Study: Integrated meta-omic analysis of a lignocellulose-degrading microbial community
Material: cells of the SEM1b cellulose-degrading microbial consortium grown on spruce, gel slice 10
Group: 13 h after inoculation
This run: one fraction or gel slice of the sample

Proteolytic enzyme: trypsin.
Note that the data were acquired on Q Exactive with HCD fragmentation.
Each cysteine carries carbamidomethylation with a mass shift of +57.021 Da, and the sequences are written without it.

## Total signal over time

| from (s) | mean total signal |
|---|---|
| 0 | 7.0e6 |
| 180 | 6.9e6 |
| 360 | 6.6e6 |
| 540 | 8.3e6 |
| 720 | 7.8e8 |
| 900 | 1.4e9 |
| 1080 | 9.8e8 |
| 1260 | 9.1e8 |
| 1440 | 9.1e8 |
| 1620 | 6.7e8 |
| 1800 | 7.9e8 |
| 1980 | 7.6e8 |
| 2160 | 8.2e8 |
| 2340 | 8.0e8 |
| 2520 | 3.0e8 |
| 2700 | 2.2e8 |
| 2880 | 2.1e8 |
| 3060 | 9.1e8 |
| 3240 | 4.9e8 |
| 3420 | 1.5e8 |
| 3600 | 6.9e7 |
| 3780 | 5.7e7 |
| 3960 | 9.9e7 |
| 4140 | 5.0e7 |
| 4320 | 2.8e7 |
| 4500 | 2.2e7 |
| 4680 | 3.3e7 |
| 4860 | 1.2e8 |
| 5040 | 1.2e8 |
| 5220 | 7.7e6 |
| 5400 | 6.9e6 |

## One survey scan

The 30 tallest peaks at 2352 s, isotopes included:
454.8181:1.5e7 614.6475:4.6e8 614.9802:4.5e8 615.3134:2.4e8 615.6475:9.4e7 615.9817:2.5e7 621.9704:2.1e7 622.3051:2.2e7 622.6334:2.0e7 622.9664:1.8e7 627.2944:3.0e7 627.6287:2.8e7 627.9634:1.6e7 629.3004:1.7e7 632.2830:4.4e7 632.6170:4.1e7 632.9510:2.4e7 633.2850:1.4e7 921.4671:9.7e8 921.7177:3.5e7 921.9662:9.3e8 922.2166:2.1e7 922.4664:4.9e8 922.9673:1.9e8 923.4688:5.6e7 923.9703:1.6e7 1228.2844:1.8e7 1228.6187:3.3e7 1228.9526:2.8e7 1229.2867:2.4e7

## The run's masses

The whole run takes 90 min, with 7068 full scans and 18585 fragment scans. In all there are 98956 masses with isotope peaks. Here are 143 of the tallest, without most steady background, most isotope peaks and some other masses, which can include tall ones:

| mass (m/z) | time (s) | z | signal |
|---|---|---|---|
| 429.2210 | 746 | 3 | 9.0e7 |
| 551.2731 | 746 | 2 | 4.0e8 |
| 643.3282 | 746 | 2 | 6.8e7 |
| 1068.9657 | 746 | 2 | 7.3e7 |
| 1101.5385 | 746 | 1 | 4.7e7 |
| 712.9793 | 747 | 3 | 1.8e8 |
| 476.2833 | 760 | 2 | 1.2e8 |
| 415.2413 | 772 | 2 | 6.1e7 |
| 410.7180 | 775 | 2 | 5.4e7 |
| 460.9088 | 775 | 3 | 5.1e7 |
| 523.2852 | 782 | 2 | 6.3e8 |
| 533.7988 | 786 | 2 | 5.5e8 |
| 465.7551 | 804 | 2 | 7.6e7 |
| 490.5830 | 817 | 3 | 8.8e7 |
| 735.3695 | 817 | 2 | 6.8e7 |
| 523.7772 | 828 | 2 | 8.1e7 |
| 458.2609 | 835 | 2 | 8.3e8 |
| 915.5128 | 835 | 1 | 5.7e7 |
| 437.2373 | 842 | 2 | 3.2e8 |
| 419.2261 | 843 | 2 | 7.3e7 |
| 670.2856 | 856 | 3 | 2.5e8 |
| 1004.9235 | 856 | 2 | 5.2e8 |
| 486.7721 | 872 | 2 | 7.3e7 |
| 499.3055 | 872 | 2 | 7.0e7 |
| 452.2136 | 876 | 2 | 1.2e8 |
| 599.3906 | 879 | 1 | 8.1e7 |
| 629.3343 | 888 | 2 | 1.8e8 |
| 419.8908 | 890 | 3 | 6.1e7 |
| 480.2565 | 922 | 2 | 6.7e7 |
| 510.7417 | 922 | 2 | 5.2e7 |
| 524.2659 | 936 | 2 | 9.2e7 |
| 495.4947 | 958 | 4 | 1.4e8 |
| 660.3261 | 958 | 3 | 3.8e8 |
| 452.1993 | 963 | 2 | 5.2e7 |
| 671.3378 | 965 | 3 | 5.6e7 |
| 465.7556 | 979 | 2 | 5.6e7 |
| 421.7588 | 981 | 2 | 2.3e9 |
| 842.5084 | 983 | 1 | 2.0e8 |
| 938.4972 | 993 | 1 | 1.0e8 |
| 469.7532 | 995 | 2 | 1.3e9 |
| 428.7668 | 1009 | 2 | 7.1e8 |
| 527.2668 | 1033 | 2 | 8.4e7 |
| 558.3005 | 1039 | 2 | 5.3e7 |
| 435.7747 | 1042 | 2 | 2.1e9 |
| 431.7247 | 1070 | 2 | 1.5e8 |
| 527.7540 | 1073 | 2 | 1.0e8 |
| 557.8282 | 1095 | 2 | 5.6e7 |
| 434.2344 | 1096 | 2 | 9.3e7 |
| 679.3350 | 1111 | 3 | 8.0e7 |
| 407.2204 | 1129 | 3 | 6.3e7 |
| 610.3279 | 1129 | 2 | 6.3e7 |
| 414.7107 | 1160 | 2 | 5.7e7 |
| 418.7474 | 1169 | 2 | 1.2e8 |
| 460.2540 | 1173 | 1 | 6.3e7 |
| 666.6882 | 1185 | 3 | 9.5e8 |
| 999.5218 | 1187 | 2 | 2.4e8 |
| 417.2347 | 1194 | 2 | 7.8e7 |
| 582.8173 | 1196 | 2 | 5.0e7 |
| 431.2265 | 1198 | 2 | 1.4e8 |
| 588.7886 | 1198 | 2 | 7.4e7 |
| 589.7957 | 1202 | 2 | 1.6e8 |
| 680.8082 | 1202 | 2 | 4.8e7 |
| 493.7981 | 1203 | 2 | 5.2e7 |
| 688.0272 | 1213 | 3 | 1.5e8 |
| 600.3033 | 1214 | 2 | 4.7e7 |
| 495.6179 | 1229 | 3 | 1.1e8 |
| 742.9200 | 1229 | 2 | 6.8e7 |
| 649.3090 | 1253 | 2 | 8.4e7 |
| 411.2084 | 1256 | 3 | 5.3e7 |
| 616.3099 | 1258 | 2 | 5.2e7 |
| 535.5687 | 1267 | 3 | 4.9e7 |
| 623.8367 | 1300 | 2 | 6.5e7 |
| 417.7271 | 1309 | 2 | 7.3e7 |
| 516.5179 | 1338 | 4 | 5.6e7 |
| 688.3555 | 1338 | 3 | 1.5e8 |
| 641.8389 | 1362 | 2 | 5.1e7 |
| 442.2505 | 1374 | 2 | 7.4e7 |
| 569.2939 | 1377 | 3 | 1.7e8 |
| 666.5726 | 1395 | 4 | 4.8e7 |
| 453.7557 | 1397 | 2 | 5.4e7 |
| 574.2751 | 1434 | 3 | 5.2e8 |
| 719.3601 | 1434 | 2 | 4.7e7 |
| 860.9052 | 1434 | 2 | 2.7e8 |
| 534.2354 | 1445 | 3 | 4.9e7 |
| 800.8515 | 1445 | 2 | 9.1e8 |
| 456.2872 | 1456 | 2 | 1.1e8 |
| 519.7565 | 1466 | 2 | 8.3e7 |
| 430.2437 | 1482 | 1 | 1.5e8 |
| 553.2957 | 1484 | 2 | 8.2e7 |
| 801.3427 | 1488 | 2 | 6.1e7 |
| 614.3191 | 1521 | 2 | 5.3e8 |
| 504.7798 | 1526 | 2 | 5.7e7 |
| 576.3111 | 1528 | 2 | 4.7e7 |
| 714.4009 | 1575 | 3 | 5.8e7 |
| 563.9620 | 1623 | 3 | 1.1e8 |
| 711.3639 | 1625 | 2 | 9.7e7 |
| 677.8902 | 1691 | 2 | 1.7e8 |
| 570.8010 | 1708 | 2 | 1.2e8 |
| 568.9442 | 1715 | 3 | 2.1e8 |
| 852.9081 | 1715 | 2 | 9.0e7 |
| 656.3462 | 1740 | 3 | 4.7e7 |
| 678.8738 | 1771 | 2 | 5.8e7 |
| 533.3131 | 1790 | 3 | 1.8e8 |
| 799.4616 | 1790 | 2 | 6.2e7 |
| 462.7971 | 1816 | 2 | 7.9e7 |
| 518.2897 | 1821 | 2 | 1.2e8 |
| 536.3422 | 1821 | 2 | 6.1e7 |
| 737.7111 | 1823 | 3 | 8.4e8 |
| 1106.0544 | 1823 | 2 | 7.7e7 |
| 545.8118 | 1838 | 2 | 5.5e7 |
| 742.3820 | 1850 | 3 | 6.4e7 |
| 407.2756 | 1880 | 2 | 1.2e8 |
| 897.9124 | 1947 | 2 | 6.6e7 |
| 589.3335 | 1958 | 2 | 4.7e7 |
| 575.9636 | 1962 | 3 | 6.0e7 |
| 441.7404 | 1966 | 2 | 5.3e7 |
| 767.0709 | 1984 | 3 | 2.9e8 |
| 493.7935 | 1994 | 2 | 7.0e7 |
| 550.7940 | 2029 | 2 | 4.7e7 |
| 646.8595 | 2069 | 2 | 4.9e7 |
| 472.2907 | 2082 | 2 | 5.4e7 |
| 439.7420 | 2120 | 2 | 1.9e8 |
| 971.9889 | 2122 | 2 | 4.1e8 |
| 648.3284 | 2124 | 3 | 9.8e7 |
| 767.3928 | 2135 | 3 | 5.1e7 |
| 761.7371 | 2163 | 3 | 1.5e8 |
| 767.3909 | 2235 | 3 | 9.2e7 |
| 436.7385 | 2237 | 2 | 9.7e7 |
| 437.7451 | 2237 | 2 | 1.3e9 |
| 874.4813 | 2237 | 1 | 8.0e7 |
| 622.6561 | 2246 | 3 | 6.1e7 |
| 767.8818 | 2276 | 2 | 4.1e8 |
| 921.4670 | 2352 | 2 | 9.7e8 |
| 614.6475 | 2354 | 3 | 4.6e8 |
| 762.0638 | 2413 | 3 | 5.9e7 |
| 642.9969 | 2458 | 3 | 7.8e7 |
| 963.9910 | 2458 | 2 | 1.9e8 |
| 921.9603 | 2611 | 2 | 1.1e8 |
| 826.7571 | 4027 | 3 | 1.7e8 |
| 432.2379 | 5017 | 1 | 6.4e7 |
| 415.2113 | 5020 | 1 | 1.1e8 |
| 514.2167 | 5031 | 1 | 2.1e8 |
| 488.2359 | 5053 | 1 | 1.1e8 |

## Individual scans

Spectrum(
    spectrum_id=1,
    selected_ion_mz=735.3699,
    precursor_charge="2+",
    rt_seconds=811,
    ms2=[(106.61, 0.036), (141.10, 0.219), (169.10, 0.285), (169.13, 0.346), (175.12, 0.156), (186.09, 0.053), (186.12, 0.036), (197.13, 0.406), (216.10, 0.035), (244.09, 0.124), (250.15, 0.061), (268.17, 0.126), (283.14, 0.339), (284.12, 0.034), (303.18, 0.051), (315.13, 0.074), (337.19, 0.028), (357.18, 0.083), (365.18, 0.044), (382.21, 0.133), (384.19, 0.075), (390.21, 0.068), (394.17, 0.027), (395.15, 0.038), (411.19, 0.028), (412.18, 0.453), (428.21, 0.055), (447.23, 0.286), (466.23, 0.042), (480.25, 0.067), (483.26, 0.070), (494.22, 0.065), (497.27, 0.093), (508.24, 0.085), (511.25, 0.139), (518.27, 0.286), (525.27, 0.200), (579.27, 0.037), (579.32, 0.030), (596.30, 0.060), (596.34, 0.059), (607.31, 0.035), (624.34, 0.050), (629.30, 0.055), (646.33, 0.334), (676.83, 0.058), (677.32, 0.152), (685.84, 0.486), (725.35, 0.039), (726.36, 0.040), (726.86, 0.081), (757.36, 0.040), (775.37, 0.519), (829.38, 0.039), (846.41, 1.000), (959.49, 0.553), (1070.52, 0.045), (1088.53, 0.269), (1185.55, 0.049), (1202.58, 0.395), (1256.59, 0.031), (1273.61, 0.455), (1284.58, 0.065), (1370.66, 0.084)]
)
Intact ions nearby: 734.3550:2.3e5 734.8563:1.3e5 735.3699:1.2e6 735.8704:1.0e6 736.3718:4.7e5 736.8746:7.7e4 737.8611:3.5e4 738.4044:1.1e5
Peak labels:
* 846.41 = y8+
* 959.49 = y9+
* 775.37 = y7+
* 685.84 = y13++
* 1273.61 = y12+
* 412.18 = internal PANE
* 197.13 = b2+
* 1202.58 = y11+
* 169.13 = a2+
* 283.14 = internal PAN
* 646.33 = y6+
* 447.23 = y4+
* 518.27 = y5+
* 169.10 = internal PA
* 1088.53 = y10+
* 141.10 = internal PA-CO
* 525.27 = internal PANEL
* 175.12 = y1+
* 677.32 = y13-NH3++
* 511.25 = b5+
* 382.21 = b4+
* 268.17 = b3+
* 244.09 = internal NE
* 1370.66 = y13+
* 357.18 = internal NEL
* 726.86 = precursor-NH3++
* 315.13 = internal ANE
* 483.26 = a5+
* 390.21 = y3+
* 480.25 = y9++
* 494.22 = b5-NH3+
* 250.15 = b3-H2O+
* 596.30 = internal PANELA
* 596.34 = a6+
* 676.83 = y13-H2O++
* 428.21 = internal ANEL
* 629.30 = y6-NH3+
* 186.09 = internal AN
* 303.18 = y2+
* 624.34 = b6+
* 1185.55 = y11-NH3+
* 1070.52 = y10-H2O+
* 365.18 = b4-NH3+
* 757.36 = y7-H2O+
* 726.36 = precursor-H2O++
* 829.38 = y8-NH3+
* 216.10 = internal SQ
* 607.31 = b6-NH3+
* 1256.59 = y12-NH3+
Possible sequences:
- VPANELAEQAGSQR - 0.99
Source protein: Ketoisovalerate oxidoreductase subunit VorA (VOR) (2-oxoisovalerate oxidoreductase alpha chain) (2-oxoisovalerateferredoxin reductase subunit alpha) (COPRO5265_0787, B5Y8N7, Coprothermobacter proteolyticus)

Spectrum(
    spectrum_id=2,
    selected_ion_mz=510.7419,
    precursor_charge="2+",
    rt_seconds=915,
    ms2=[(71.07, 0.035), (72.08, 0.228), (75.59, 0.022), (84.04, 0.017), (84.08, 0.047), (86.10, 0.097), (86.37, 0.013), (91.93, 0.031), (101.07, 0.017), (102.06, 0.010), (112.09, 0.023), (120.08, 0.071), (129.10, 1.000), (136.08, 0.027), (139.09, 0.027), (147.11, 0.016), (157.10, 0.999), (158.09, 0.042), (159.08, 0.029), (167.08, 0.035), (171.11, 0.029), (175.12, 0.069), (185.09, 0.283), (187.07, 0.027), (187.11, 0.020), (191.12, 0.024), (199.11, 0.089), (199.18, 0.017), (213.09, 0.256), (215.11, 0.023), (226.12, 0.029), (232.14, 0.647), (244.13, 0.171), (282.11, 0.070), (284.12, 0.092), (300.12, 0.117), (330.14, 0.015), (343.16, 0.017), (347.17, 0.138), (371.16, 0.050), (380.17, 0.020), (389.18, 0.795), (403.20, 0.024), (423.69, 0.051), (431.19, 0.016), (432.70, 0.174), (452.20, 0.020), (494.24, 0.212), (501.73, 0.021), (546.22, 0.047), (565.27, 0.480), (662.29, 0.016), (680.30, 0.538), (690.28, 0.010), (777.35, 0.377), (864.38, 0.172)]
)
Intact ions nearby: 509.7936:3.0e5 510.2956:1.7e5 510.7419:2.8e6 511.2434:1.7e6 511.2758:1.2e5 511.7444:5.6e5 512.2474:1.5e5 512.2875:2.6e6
Peak labels:
* 129.10 = a2+
* 157.10 = b2+
* 389.18 = y7++
* 232.14 = y2+
* 680.30 = y6+
* 565.27 = y5+
* 777.35 = y7+
* 185.09 = internal SP
* 213.09 = internal PD
* 72.08 = imm V
* 494.24 = y4+
* 432.70 = y8++
* 864.38 = y8+
* 244.13 = b3+
* 347.17 = y3+
* 300.12 = internal SPD
* 284.12 = internal PDA
* 120.08 = imm F
* 282.11 = internal SPD-H2O
* 175.12 = y1+
* 423.69 = y8-H2O++
* 371.16 = internal SPDA
* 546.22 = internal PDAFD
* 158.09 = y1-NH3+
* 167.08 = internal SP-H2O
* 159.08 = internal DA-CO
* 226.12 = b3-H2O+
* 187.07 = internal DA
* 139.09 = b2-H2O+
* 112.09 = imm R-NH3
* 215.11 = y2-NH3+
* 501.73 = precursor-H2O++
* 380.17 = y7-H2O++
* 187.11 = internal VS
* 662.29 = y6-H2O+
* 431.19 = internal PDAF
* 330.14 = y3-NH3+
Possible sequences:
- GVSPDAFDGR - 0.99
Source protein: Large ribosomal subunit protein uL5 (rplE, F4LSU7, Tepidanaerobacter acetatoxydans)

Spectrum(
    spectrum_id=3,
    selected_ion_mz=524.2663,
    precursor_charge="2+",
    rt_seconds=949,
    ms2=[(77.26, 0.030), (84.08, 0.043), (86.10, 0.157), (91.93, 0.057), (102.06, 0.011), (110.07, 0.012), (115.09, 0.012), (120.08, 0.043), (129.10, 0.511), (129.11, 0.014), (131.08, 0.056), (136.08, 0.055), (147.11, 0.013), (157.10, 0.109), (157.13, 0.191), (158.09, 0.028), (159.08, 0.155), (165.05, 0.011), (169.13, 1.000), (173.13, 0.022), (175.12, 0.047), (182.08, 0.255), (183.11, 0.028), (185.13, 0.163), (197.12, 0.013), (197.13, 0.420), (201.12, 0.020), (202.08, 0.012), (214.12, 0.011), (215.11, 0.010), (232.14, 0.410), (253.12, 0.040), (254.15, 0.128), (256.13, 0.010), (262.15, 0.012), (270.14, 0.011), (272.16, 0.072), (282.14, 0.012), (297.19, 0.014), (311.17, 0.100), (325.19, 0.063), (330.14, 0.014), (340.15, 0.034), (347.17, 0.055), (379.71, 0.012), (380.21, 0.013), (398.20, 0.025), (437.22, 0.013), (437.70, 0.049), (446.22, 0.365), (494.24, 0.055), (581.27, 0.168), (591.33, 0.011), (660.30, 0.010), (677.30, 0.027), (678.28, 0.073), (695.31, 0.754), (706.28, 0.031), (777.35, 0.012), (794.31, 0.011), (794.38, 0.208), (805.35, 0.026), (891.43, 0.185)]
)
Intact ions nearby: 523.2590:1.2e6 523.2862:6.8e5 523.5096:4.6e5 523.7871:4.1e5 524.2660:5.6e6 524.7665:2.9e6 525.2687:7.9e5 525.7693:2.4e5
Peak labels:
* 169.13 = internal VP-CO
* 695.31 = y6+
* 129.10 = a2+
* 197.13 = internal VP
* 232.14 = y2+
* 446.22 = y8++
* 794.38 = y7+
* 891.43 = y8+
* 581.27 = y5+
* 254.15 = b3+
* 157.10 = b2+
* 311.17 = internal PVN
* 678.28 = y6-NH3+
* 347.17 = y3+
* 494.24 = y4+
* 437.70 = y8-NH3++
* 175.12 = y1+
* 120.08 = imm F
* 158.09 = y1-NH3+
* 677.30 = y6-H2O+
* 398.20 = internal PVNS
* 330.14 = y3-NH3+
* 437.22 = y8-H2O++
* 777.35 = y7-NH3+
* 202.08 = internal NS
* 214.12 = internal VN
* 215.11 = y2-NH3+
* 660.30 = internal PVNSFD
Possible sequences:
- GVPVNSFDGR - 0.99
Source protein: Large ribosomal subunit protein uL5 (rplE, A3DJI4, Acetivibrio thermocellus)

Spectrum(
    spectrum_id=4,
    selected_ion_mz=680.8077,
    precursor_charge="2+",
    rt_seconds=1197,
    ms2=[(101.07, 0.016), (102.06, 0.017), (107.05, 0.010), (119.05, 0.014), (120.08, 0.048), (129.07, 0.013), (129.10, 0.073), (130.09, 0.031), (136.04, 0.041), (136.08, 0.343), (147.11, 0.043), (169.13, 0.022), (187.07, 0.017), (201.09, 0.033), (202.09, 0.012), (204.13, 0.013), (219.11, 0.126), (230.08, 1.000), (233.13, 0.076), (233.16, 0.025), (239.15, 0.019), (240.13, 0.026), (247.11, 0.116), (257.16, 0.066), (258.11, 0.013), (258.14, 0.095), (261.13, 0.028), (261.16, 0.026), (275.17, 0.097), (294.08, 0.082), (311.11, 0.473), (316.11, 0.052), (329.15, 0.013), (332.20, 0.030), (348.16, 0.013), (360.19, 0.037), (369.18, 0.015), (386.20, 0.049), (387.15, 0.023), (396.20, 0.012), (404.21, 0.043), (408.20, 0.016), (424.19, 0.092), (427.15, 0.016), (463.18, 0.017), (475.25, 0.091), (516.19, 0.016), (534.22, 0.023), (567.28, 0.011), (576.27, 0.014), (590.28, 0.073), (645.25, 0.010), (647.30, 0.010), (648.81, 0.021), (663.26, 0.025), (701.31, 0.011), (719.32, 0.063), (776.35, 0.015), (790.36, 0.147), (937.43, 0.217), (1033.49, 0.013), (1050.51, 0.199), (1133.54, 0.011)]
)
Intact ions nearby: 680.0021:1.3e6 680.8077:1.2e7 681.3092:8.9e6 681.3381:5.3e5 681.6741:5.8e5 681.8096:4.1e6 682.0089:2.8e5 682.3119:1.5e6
Peak labels:
* 311.11 = b2+
* 136.08 = imm Y
* 937.43 = y8+
* 1050.51 = y9+
* 790.36 = y7+
* 219.11 = internal FA
* 247.11 = b2-CH4SO+
* 275.17 = y2+
* 258.14 = y2-NH3+
* 424.19 = b3+
* 475.25 = y4+
* 233.13 = internal M[Oxidation]I-CO
* 590.28 = y5+
* 129.10 = y1-H2O+
* 257.16 = y2-H2O+
* 719.32 = y6+
* 316.11 = internal AED
* 386.20 = y3-H2O+
* 120.08 = imm F
* 404.21 = y3+
* 147.11 = y1+
* 360.19 = b3-CH4SO+
* 201.09 = internal AE
* 130.09 = y1-NH3+
* 332.20 = internal IFA
* 261.13 = internal M[Oxidation]I
* 261.16 = internal IF
* 233.16 = internal IF-CO
* 387.15 = internal AEDA
* 648.81 = precursor-CH4SO++
* 463.18 = internal FAED
* 187.07 = internal DA
* 102.06 = imm E
* 101.07 = imm Q
* 408.20 = internal M[Oxidation]IF
* 348.16 = internal FAE
* 329.15 = internal AEQ
* 258.11 = internal EQ
* 1033.49 = y9-NH3+
* 396.20 = a3+
* 701.31 = y6-H2O+
* 1133.54 = y10-CH4SO+
Possible sequences:
- YM[Oxidation]IFAEDAEQK - 0.99
Source protein: Chain A, Rubrerythrin From Pyrococcus Furiosus (COPRO5265_0476, B5Y7T8, Coprothermobacter proteolyticus)

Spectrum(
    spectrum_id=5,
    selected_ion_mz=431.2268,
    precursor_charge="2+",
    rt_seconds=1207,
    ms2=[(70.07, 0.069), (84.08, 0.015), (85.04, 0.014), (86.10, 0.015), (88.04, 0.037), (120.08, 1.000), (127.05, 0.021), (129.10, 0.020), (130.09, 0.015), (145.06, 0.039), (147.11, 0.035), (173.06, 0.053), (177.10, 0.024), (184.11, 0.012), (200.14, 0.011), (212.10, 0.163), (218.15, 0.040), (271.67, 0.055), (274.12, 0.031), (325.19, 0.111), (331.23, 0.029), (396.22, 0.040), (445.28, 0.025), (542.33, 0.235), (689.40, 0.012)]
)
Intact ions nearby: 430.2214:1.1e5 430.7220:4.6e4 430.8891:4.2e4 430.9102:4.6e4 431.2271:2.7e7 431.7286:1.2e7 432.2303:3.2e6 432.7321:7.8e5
Peak labels:
* 120.08 = imm F
* 542.33 = y5+
* 212.10 = internal PN
* 325.19 = internal PNI
* 70.07 = imm P
* 271.67 = y5++
* 173.06 = b2+
* 396.22 = internal PNIA
* 218.15 = y2+
* 145.06 = a2+
* 88.04 = a1+
* 147.11 = y1+
* 331.23 = y3+
* 445.28 = y4+
* 129.10 = y1-H2O+
* 86.10 = imm L/I
* 130.09 = y1-NH3+
* 84.08 = imm K-NH3
* 689.40 = y6+
* 184.11 = internal PN-CO
* 200.14 = y2-H2O+
Possible sequences:
- DGFPNIAK - 0.99
Source protein: Rubrerythrin (Cthe_1771, A3DGB3, Acetivibrio thermocellus)

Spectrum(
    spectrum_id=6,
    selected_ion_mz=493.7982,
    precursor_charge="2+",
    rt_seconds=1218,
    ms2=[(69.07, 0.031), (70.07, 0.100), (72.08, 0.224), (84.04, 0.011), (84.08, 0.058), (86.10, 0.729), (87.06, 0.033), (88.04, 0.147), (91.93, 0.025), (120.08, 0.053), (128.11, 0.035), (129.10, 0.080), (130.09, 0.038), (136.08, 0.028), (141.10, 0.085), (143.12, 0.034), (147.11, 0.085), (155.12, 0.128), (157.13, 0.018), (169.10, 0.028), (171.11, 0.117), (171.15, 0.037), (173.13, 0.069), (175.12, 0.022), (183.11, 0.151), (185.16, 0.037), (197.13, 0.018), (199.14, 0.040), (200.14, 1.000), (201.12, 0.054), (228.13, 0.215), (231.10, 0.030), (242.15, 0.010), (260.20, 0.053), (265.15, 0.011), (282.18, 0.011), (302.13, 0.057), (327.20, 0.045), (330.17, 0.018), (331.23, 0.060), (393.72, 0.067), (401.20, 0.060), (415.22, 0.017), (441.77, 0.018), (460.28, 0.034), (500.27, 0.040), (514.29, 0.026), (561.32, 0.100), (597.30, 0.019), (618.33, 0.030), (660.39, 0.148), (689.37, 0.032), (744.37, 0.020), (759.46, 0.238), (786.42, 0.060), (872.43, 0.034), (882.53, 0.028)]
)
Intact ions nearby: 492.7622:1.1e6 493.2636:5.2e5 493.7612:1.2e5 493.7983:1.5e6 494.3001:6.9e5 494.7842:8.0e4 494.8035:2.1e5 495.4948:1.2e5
Peak labels:
* 200.14 = a2+
* 86.10 = imm L/I
* 759.46 = y7+
* 72.08 = imm V
* 228.13 = b2+
* 183.11 = internal VT-H2O
* 660.39 = y6+
* 561.32 = y5+
* 147.11 = y1+
* 129.10 = y1-H2O+
* 173.13 = internal VT-CO
* 331.23 = y3+
* 401.20 = internal VTEA
* 84.08 = imm K-NH3
* 302.13 = internal TEA
* 201.12 = internal VT
* 260.20 = y2+
* 327.20 = b3+
* 199.14 = internal VV
* 130.09 = y1-NH3+
* 171.15 = internal VV-CO
* 460.28 = y4+
* 87.06 = a1+
* 231.10 = internal TE
* 330.17 = internal VTE
* 415.22 = internal TEAL
* 84.04 = imm E-H2O
Possible sequences:
- NIVVTEALK - 0.99
Source protein: Ribosome hibernation promoting factor (hpf, A3DJE4, Acetivibrio thermocellus)

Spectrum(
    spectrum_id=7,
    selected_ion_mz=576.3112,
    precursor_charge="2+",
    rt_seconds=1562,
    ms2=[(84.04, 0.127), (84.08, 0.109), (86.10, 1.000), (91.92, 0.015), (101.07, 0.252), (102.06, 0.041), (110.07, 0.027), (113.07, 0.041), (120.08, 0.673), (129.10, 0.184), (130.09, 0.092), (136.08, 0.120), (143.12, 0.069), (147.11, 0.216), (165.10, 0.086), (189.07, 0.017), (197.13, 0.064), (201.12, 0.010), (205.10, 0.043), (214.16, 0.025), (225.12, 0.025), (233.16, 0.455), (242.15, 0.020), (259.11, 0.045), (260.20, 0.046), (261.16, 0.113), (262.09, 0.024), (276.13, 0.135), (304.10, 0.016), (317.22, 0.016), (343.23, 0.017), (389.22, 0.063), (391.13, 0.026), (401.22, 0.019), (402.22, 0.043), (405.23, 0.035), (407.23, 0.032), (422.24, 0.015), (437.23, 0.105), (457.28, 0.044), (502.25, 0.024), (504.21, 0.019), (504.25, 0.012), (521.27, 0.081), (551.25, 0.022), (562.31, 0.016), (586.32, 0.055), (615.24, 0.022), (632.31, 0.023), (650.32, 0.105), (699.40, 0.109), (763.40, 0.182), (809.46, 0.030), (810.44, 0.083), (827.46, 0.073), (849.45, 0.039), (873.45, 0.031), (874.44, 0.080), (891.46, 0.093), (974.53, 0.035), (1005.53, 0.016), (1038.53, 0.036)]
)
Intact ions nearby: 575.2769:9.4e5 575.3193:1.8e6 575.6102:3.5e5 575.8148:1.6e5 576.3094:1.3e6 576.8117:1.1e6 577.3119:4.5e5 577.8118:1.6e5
Peak labels:
* 86.10 = imm L/I
* 120.08 = imm F
* 233.16 = a2+
* 101.07 = imm Q
* 147.11 = y1+
* 129.10 = y1-H2O+
* 763.40 = y6+
* 276.13 = internal FQ
* 84.04 = imm E-H2O
* 261.16 = b2+
* 84.08 = imm K-NH3
* 699.40 = y6-CH4SO+
* 437.23 = y7-H2O++
* 650.32 = y5+
* 891.46 = y7+
* 130.09 = y1-NH3+
* 521.27 = y4+
* 874.44 = y7-NH3+
* 827.46 = y7-CH4SO+
* 389.22 = b3+
* 586.32 = y5-CH4SO+
* 260.20 = y2+
* 457.28 = y4-CH4SO+
* 102.06 = imm E
* 1038.53 = y8+
* 974.53 = y8-CH4SO+
* 407.23 = y3+
* 873.45 = y7-H2O+
* 391.13 = internal ENM[Oxidation]
* 214.16 = internal QL-CO
* 262.09 = internal NM[Oxidation]
* 632.31 = y5-H2O+
* 242.15 = internal QL
* 504.21 = internal LENM[Oxidation]
* 343.23 = y3-CH4SO+
* 504.25 = y4-NH3+
Possible sequences:
- IFQLENM[Oxidation]LK - 0.99
Source protein: Transcription elongation factor GreA (greA, A3DJG6, Acetivibrio thermocellus)

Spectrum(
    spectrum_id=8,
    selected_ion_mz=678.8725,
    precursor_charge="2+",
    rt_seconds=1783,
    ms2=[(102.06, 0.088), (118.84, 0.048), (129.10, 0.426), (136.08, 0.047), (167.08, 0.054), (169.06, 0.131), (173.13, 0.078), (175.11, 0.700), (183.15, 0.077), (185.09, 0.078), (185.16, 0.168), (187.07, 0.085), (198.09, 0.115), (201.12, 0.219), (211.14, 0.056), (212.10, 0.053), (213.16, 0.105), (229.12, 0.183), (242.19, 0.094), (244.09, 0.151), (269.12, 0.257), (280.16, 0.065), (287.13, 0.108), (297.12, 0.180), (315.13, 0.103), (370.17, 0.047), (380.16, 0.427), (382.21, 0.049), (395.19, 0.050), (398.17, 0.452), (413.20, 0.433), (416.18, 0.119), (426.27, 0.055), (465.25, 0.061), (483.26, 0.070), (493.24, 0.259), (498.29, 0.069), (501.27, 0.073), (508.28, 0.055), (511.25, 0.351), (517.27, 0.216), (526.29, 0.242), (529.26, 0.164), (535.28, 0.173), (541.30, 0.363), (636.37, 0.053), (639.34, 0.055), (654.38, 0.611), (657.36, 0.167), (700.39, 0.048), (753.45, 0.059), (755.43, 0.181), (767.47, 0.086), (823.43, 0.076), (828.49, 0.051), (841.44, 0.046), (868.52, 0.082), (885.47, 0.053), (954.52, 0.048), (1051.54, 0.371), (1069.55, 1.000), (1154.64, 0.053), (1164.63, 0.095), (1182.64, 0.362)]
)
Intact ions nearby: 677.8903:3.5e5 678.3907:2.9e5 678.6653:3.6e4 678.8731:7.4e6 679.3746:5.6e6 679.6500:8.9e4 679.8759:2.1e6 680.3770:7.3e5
Peak labels:
* 1069.55 = b11+
* 175.11 = y2+
* 398.17 = b5-H2O+
* 413.20 = internal PSID
* 1051.54 = b11-H2O+
* 1182.64 = b12+
* 511.25 = b6-H2O+
* 526.29 = internal PSIDL
* 201.12 = internal SI
* 229.12 = internal ID
* 297.12 = b4-H2O+
* 535.28 = b11++
* 185.16 = internal LV-CO
* 657.36 = b7+
* 529.26 = b6+
* 244.09 = b3+
* 169.06 = b2-H2O+
* 416.18 = b5+
* 287.13 = a4+
* 213.16 = internal LV
* 315.13 = b4+
* 1164.63 = b12-H2O+
* 242.19 = internal LK
* 102.06 = a1+
* 187.07 = b2+
* 185.09 = internal PS
* 173.13 = internal SI-CO
* 823.43 = b9-H2O+
* 501.27 = a6+
* 498.29 = y5-H2O+
* 639.34 = b7-H2O+
* 426.27 = internal LKPS
* 167.08 = internal PS-H2O
* 1154.64 = a12+
* 828.49 = y8+
* 700.39 = y7+
* 954.52 = b10+
* 841.44 = b9+
Possible sequences:
- EGGATLKPSIDLVG - 0.99
Source protein: Alkyl hydroperoxide reductase C (Cthe_1965, A3DGV4, Acetivibrio thermocellus)

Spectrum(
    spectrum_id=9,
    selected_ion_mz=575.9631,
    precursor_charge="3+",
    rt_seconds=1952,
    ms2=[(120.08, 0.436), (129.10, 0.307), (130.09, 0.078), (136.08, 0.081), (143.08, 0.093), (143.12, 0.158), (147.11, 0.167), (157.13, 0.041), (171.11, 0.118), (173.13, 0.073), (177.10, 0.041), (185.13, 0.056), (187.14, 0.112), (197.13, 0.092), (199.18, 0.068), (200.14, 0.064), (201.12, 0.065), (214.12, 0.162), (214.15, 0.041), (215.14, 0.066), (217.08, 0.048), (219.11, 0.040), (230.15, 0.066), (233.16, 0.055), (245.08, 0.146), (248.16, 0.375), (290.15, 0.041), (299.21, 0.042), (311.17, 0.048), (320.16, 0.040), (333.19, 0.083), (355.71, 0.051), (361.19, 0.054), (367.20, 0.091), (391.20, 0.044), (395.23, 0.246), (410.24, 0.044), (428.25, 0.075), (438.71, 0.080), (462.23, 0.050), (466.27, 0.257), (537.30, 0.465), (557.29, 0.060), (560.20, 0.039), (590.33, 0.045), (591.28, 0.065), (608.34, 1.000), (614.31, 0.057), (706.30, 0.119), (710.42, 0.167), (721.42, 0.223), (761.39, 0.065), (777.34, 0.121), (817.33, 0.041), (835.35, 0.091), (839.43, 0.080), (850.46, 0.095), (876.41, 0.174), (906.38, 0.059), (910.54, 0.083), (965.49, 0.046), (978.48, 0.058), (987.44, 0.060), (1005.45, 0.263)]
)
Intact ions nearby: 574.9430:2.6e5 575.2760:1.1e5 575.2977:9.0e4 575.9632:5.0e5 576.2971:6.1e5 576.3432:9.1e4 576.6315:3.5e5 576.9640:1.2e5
Peak labels:
* 608.34 = y6+
* 537.30 = y5+
* 120.08 = imm F
* 248.16 = y2+
* 129.10 = y1-H2O+
* 1005.45 = b9+
* 466.27 = y4+
* 395.23 = y3+
* 721.42 = y7+
* 876.41 = b8+
* 147.11 = y1+
* 214.12 = internal AAA
* 143.12 = a2+
* 245.08 = internal DE
* 171.11 = b2+
* 850.46 = y8+
* 143.08 = internal AA
* 438.71 = b8++
* 130.09 = y1-NH3+
* 428.25 = b4+
* 230.15 = y2-H2O+
* 761.39 = b7+
* 200.14 = internal AK
* 557.29 = b5+
* 987.44 = b9-H2O+
* 614.31 = b6+
* 185.13 = internal IA
* 361.19 = internal AAAF
* 217.08 = internal DE-CO
* 965.49 = y9+
* 590.33 = y6-H2O+
* 391.20 = internal AAFT
* 410.24 = b4-H2O+
* 299.21 = b3+
* 157.13 = internal IA-CO
* 290.15 = internal AAF
* 320.16 = internal AFT
* 219.11 = internal AF
Possible sequences:
- VAKEEGFDEIAAAFTK - 0.99
Source protein: Rubrerythrin (Cthe_0860, A3DDR5, Acetivibrio thermocellus)

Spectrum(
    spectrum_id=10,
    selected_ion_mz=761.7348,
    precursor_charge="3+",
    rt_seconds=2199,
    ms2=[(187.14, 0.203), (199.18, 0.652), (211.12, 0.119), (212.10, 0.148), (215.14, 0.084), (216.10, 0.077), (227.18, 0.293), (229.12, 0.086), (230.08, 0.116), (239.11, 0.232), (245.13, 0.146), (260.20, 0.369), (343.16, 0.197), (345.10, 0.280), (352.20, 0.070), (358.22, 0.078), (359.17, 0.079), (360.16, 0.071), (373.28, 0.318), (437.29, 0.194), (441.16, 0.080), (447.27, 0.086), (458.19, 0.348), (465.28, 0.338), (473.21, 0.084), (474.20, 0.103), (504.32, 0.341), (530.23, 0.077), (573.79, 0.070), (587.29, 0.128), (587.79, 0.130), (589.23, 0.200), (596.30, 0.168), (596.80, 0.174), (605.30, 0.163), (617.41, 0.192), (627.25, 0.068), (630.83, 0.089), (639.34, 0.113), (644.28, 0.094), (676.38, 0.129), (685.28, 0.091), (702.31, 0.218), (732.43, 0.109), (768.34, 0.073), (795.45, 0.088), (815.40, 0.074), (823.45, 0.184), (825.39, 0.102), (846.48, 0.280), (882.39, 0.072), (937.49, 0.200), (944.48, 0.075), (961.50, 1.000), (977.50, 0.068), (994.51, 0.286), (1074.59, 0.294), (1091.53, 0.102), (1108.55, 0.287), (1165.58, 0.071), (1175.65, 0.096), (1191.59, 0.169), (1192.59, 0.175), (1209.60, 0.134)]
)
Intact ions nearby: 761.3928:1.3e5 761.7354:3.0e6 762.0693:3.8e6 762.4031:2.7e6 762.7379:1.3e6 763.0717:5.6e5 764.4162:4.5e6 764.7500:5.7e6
Peak labels:
* 961.50 = y8+
* 199.18 = a2+
* 260.20 = y2+
* 458.19 = internal LDND
* 504.32 = y4+
* 465.28 = b4+
* 373.28 = y3+
* 1074.59 = y9+
* 227.18 = b2+
* 1108.55 = b10+
* 994.51 = b9+
* 345.10 = internal DND
* 846.48 = y7+
* 239.11 = internal TH
* 187.14 = y3++
* 937.49 = b8+
* 343.16 = internal LDN
* 437.29 = a4+
* 617.41 = y5+
* 823.45 = b7+
* 1192.59 = b11-H2O+ iso1
* 596.80 = b11-H2O++ iso1
* 1191.59 = b11-H2O+
* 596.30 = b11-H2O++
* 605.30 = b11++
* 212.10 = internal PN
* 245.13 = internal IM
* 1209.60 = b11+
* 676.38 = b6+
* 211.12 = internal TH-CO
* 230.08 = internal DN
* 732.43 = y6+
* 474.20 = internal NDIM
* 825.39 = b15-NH3++
* 1091.53 = b10-NH3+
* 644.28 = internal PNFNGN
* 795.45 = a7+
* 229.12 = internal LD
* 447.27 = b4-H2O+
* 473.21 = internal PNFN
* 215.14 = internal IT
* 359.17 = internal PNF
* 358.22 = internal IML
* 216.10 = internal NT
* 530.23 = internal PNFNG
* 944.48 = y8-NH3+
* 360.16 = internal DIM
* 352.20 = internal ITH
Possible sequences:
- IITHPNFNGNTLDNDIMLIK - 0.99
Source protein: Trypsin (P00761, Sus scrofa), a common contaminant

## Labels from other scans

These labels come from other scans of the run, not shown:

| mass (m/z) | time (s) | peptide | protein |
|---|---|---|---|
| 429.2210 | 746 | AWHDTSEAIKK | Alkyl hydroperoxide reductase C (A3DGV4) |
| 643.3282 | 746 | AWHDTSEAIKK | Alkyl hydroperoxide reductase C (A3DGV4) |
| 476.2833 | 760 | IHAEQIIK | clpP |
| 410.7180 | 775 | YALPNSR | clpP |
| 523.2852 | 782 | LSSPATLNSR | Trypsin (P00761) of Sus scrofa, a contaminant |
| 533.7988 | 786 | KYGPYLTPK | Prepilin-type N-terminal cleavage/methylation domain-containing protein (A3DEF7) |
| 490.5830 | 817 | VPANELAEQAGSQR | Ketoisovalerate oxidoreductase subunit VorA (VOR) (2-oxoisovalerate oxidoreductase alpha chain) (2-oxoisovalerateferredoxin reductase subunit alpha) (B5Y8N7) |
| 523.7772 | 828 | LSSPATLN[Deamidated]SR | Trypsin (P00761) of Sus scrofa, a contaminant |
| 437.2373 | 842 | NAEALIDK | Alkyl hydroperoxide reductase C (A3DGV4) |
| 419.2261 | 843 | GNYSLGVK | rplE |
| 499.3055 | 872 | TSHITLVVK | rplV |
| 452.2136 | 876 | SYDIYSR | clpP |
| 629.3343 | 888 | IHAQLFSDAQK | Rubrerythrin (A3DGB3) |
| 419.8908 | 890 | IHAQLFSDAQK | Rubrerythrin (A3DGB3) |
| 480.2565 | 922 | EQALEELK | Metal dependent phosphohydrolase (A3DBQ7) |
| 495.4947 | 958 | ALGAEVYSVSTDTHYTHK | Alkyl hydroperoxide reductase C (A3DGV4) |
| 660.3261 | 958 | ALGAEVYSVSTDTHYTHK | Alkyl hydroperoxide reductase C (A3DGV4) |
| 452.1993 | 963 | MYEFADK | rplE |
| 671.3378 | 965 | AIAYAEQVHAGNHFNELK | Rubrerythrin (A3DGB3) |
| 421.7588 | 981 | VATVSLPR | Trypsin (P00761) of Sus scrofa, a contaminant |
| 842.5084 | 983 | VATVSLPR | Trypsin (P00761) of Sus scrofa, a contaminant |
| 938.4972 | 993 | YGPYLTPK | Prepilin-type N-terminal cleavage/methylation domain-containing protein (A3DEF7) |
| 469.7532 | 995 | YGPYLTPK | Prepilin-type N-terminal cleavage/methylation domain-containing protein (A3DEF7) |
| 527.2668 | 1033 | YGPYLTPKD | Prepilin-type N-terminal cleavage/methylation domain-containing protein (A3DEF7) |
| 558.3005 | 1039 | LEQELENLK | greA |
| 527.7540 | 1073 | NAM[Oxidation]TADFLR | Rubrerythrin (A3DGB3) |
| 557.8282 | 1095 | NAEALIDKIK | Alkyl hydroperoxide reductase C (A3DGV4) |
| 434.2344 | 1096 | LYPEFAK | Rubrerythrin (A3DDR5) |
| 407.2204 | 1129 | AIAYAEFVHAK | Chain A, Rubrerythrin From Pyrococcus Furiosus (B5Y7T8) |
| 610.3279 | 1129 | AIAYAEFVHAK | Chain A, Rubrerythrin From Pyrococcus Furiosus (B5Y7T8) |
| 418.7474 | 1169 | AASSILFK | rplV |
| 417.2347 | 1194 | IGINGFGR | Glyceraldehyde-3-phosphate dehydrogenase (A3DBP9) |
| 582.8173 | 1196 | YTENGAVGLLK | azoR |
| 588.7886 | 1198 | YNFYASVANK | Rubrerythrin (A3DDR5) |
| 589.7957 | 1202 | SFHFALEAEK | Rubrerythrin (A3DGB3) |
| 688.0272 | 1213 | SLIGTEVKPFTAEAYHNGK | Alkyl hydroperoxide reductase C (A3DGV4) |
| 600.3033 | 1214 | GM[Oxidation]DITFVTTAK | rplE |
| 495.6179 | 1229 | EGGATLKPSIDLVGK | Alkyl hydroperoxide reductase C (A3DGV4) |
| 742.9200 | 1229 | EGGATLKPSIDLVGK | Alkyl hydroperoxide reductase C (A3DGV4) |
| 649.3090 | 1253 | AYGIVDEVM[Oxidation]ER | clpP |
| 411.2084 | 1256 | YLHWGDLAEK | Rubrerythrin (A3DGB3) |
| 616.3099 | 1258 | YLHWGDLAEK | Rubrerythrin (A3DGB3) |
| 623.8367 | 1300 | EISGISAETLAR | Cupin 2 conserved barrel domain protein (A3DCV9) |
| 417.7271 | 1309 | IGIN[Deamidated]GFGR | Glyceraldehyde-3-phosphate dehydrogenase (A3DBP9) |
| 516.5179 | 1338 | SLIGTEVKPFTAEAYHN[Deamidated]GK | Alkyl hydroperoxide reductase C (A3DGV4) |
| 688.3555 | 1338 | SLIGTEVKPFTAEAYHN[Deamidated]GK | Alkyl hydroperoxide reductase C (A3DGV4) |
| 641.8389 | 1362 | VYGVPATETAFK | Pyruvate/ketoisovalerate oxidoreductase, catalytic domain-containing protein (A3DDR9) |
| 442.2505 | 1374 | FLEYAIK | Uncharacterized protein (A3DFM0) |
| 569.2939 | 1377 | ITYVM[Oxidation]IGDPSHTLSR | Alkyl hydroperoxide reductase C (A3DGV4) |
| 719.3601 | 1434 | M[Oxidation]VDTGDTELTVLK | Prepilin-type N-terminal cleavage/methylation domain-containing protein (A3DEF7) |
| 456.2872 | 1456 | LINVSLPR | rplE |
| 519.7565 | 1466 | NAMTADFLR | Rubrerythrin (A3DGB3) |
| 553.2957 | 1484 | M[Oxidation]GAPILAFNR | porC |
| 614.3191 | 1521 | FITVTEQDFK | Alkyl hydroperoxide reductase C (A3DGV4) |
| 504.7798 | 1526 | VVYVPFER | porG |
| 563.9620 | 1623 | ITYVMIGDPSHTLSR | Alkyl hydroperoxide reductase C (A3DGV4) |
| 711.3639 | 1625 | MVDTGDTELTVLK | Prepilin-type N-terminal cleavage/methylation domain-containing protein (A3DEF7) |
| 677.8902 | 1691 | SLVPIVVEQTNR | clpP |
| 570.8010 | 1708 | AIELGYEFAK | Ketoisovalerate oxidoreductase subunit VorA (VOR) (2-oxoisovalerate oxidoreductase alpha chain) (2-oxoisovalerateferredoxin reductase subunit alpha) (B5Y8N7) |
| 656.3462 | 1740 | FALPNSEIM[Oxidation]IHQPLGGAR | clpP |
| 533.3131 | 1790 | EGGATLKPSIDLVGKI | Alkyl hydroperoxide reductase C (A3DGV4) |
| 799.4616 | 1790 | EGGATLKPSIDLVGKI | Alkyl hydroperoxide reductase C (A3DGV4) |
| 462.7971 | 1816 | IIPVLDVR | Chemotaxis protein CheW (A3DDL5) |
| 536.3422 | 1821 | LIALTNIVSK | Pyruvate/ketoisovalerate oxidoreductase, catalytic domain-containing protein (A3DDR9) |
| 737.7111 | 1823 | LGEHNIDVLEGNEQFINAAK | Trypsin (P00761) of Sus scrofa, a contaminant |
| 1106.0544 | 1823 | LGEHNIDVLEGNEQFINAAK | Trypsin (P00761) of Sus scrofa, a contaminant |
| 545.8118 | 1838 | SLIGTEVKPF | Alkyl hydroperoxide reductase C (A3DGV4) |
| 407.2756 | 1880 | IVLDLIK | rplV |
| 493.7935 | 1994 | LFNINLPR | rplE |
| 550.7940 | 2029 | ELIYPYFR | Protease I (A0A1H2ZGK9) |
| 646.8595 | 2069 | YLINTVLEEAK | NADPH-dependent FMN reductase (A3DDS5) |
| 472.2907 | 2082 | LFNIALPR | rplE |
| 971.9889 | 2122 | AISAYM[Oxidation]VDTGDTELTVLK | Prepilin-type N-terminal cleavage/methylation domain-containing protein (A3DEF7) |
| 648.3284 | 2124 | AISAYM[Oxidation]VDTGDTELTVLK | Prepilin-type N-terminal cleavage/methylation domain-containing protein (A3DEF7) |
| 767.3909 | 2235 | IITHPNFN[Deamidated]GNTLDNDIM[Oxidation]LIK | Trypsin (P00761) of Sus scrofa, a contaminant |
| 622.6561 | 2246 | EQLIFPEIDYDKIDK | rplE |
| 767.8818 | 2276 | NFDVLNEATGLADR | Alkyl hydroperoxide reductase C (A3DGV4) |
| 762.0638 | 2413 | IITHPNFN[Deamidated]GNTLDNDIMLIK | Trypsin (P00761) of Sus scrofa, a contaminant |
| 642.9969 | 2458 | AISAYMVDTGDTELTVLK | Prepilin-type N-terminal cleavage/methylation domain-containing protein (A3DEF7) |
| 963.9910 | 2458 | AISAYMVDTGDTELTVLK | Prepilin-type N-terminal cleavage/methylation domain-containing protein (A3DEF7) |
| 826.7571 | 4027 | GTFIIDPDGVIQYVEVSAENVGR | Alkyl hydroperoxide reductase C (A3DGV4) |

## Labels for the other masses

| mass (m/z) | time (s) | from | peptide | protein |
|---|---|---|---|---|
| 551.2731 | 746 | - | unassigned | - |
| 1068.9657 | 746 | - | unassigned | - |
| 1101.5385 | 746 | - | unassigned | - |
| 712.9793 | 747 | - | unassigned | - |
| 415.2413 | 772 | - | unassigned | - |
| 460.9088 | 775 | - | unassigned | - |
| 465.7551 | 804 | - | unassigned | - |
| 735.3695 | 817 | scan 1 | VPANELAEQAGSQR | Ketoisovalerate oxidoreductase subunit VorA (VOR) (2-oxoisovalerate oxidoreductase alpha chain) (2-oxoisovalerateferredoxin reductase subunit alpha) (B5Y8N7) |
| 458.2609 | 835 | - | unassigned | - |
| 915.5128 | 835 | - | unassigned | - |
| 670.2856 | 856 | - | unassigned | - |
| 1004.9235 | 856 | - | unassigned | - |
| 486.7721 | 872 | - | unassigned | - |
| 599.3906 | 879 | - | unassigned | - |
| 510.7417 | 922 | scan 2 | GVSPDAFDGR | rplE |
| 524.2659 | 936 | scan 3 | GVPVNSFDGR | rplE |
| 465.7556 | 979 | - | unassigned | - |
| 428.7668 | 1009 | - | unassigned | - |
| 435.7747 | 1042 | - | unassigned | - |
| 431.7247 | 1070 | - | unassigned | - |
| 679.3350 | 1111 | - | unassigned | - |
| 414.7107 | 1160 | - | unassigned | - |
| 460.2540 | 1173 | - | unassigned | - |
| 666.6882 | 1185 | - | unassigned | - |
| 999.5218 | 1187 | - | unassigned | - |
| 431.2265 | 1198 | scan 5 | DGFPNIAK | Rubrerythrin (A3DGB3) |
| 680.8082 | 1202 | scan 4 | YM[Oxidation]IFAEDAEQK | Chain A, Rubrerythrin From Pyrococcus Furiosus (B5Y7T8) |
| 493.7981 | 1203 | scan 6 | NIVVTEALK | hpf |
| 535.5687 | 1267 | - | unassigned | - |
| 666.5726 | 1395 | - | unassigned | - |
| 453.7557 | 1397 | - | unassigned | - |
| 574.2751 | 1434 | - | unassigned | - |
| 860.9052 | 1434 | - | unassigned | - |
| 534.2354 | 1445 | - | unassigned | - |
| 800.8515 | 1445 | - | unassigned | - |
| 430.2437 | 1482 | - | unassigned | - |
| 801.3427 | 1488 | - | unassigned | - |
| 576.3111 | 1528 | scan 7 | IFQLENM[Oxidation]LK | greA |
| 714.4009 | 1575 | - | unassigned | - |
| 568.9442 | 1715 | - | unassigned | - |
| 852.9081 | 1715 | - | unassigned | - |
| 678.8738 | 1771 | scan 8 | EGGATLKPSIDLVG | Alkyl hydroperoxide reductase C (A3DGV4) |
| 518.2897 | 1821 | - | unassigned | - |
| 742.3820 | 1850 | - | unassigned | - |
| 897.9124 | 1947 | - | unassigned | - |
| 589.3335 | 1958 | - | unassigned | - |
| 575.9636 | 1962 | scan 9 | VAKEEGFDEIAAAFTK | Rubrerythrin (A3DDR5) |
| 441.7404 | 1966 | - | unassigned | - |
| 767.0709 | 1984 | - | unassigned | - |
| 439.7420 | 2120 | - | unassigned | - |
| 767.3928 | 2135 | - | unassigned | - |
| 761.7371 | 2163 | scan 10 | IITHPNFNGNTLDNDIMLIK | Trypsin (P00761) of Sus scrofa, a contaminant |
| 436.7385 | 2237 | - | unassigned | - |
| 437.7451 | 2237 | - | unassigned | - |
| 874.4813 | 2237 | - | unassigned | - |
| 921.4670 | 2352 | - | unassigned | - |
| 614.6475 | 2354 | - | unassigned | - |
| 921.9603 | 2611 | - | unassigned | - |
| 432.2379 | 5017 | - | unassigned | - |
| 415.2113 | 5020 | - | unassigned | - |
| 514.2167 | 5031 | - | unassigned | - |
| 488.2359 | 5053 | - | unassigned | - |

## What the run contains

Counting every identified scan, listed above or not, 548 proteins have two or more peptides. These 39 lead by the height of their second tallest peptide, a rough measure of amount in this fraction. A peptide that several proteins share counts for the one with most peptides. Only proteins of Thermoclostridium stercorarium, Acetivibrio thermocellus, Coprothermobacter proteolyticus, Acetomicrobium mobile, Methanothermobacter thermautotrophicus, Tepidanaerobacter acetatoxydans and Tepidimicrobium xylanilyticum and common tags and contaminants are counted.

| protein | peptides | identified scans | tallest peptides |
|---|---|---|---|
| Prepilin-type N-terminal cleavage/methylation domain-containing protein (Cthe_1104, A3DEF7, Acetivibrio thermocellus) | 24 | 342 | 1.3e9 9.1e8 5.5e8 |
| Trypsin (P00761, Sus scrofa), a common contaminant | 22 | 453 | 2.3e9 8.4e8 6.3e8 |
| Alkyl hydroperoxide reductase C (Cthe_1965, A3DGV4, Acetivibrio thermocellus) | 33 | 260 | 5.3e8 4.1e8 3.2e8 |
| Rubrerythrin (Cthe_1771, A3DGB3, Acetivibrio thermocellus) | 19 | 107 | 1.8e8 1.6e8 1.4e8 |
| ATP-dependent Clp protease proteolytic subunit (clpP, A3DJ10, Acetivibrio thermocellus) | 12 | 69 | 1.7e8 1.2e8 1.2e8 |
| Large ribosomal subunit protein uL22 (rplV, A3DJH7, Acetivibrio thermocellus) | 9 | 30 | 1.2e8 1.2e8 7.0e7 |
| Large ribosomal subunit protein uL5 (rplE, A3DJI4, Acetivibrio thermocellus) | 19 | 102 | 1.1e8 9.2e7 7.3e7 |
| Ketoisovalerate oxidoreductase subunit VorA (VOR) (2-oxoisovalerate oxidoreductase alpha chain) (2-oxoisovalerateferredoxin reductase subunit alpha) (COPRO5265_0787, B5Y8N7, Coprothermobacter proteolyticus) | 15 | 114 | 1.2e8 8.8e7 4.5e7 |
| Rubrerythrin (Cthe_0860, A3DDR5, Acetivibrio thermocellus) | 15 | 49 | 9.3e7 7.4e7 6.0e7 |
| Large ribosomal subunit protein uL5 (rplE, F4LSU7, Tepidanaerobacter acetatoxydans) | 5 | 23 | 7.0e7 5.2e7 2.5e7 |
| Pyruvate/ketoisovalerate oxidoreductase, catalytic domain-containing protein (Cthe_0864, A3DDR9, Acetivibrio thermocellus) | 14 | 46 | 6.1e7 5.1e7 2.8e7 |
| Chain A, Rubrerythrin From Pyrococcus Furiosus (COPRO5265_0476, B5Y7T8, Coprothermobacter proteolyticus) | 10 | 39 | 6.3e7 4.8e7 2.6e7 |
| Transcription elongation factor GreA (greA, A3DJG6, Acetivibrio thermocellus) | 9 | 47 | 5.3e7 4.7e7 3.9e7 |
| ATP-dependent Clp protease proteolytic subunit (clpP, F4LVU6, Tepidanaerobacter acetatoxydans) | 5 | 19 | 5.4e7 4.6e7 2.3e7 |
| Pyruvate synthase subunit PorC (porC, F4LRY6, Tepidanaerobacter acetatoxydans) | 4 | 20 | 8.2e7 4.4e7 2.9e7 |
| FMN-dependent NADH:quinone oxidoreductase (azoR, B5Y659, Coprothermobacter proteolyticus) | 18 | 56 | 5.0e7 4.3e7 4.3e7 |
| Glyceraldehyde-3-phosphate dehydrogenase (Cthe_0137, A3DBP9, Acetivibrio thermocellus) | 30 | 104 | 7.8e7 4.1e7 1.7e7 |
| Large ribosomal subunit protein uL5 (rplE, L7VVJ5, Thermoclostridium stercorarium) | 10 | 46 | 5.4e7 4.0e7 3.9e7 |
| NADPH-dependent FMN reductase (Cthe_0870, A3DDS5, Acetivibrio thermocellus) | 10 | 58 | 4.9e7 3.9e7 3.1e7 |
| Cupin 2 conserved barrel domain protein (Cthe_0552, A3DCV9, Acetivibrio thermocellus) | 11 | 42 | 6.5e7 3.7e7 1.7e7 |
| NADPH-dependent FMN reductase (Cthe_1473, A3DFH3, Acetivibrio thermocellus) | 10 | 33 | 4.1e7 3.7e7 1.0e7 |
| Large ribosomal subunit protein uL5 (rplE, B5Y976, Coprothermobacter proteolyticus) | 12 | 30 | 3.8e7 3.7e7 3.5e7 |
| Chemotaxis protein CheW (Cthe_0809, A3DDL5, Acetivibrio thermocellus) | 9 | 24 | 7.9e7 3.5e7 1.2e7 |
| Pyruvate:ferredoxin oxidoreductase and related 2-oxoacid:ferredoxin oxidoreductases, gamma subunit (porG, B5Y9E1, Coprothermobacter proteolyticus) | 17 | 60 | 5.7e7 3.1e7 2.1e7 |
| Metal dependent phosphohydrolase (Cthe_0145, A3DBQ7, Acetivibrio thermocellus) | 22 | 71 | 6.7e7 3.0e7 3.0e7 |
| Hydrogenase, Fe-only (Cthe_0342, A3DCA1, Acetivibrio thermocellus) | 15 | 48 | 3.4e7 2.8e7 1.0e7 |
| Adenine phosphoribosyltransferase (apt, A3DF48, Acetivibrio thermocellus) | 13 | 35 | 4.0e7 2.8e7 2.1e7 |
| Indolepyruvate ferredoxin oxidoreductase subunit beta (Cthe_0614, A3DD20, Acetivibrio thermocellus) | 16 | 48 | 2.6e7 2.5e7 2.1e7 |
| Elongation factor P (efp, B5Y8M4, Coprothermobacter proteolyticus) | 6 | 23 | 3.1e7 2.5e7 1.0e7 |
| Transcription termination/antitermination protein NusG (nusG, A3DIY9, Acetivibrio thermocellus) | 14 | 47 | 2.8e7 2.4e7 1.7e7 |
| Large ribosomal subunit protein uL10 (rplJ, B5Y932, Coprothermobacter proteolyticus) | 12 | 34 | 2.8e7 2.3e7 1.9e7 |
| Ribosome hibernation promoting factor (yfiA, B5Y948, Coprothermobacter proteolyticus) | 11 | 23 | 3.7e7 2.3e7 1.8e7 |
| Keratin, type II cytoskeletal 1 (KRT1, P04264, Homo sapiens), a common contaminant | 30 | 48 | 2.6e7 2.2e7 2.1e7 |
| Large ribosomal subunit protein uL10 (rplJ, A3DIZ2, Acetivibrio thermocellus) | 10 | 40 | 2.3e7 2.2e7 1.5e7 |
| Uncharacterized protein (Cthe_1521, A3DFM0, Acetivibrio thermocellus) | 6 | 15 | 7.4e7 2.2e7 9.3e5 |
| Keratin, type I cytoskeletal 10 (KRT10, P13645, Homo sapiens), a common contaminant | 30 | 59 | 2.1e7 1.9e7 1.8e7 |
| Ribosome hibernation promoting factor (hpf, A3DJE4, Acetivibrio thermocellus) | 13 | 32 | 5.2e7 1.9e7 1.5e7 |
| Indolepyruvate oxidoreductase subunit IorB (IOR)(Indolepyruvate ferredoxin oxidoreductase subunit beta) (COPRO5265_1172, B5Y9N3, Coprothermobacter proteolyticus) | 8 | 13 | 2.1e7 1.8e7 1.1e7 |
| Adenine phosphoribosyltransferase (apt, B5Y8Y0, Coprothermobacter proteolyticus) | 13 | 32 | 3.4e7 1.7e7 1.5e7 |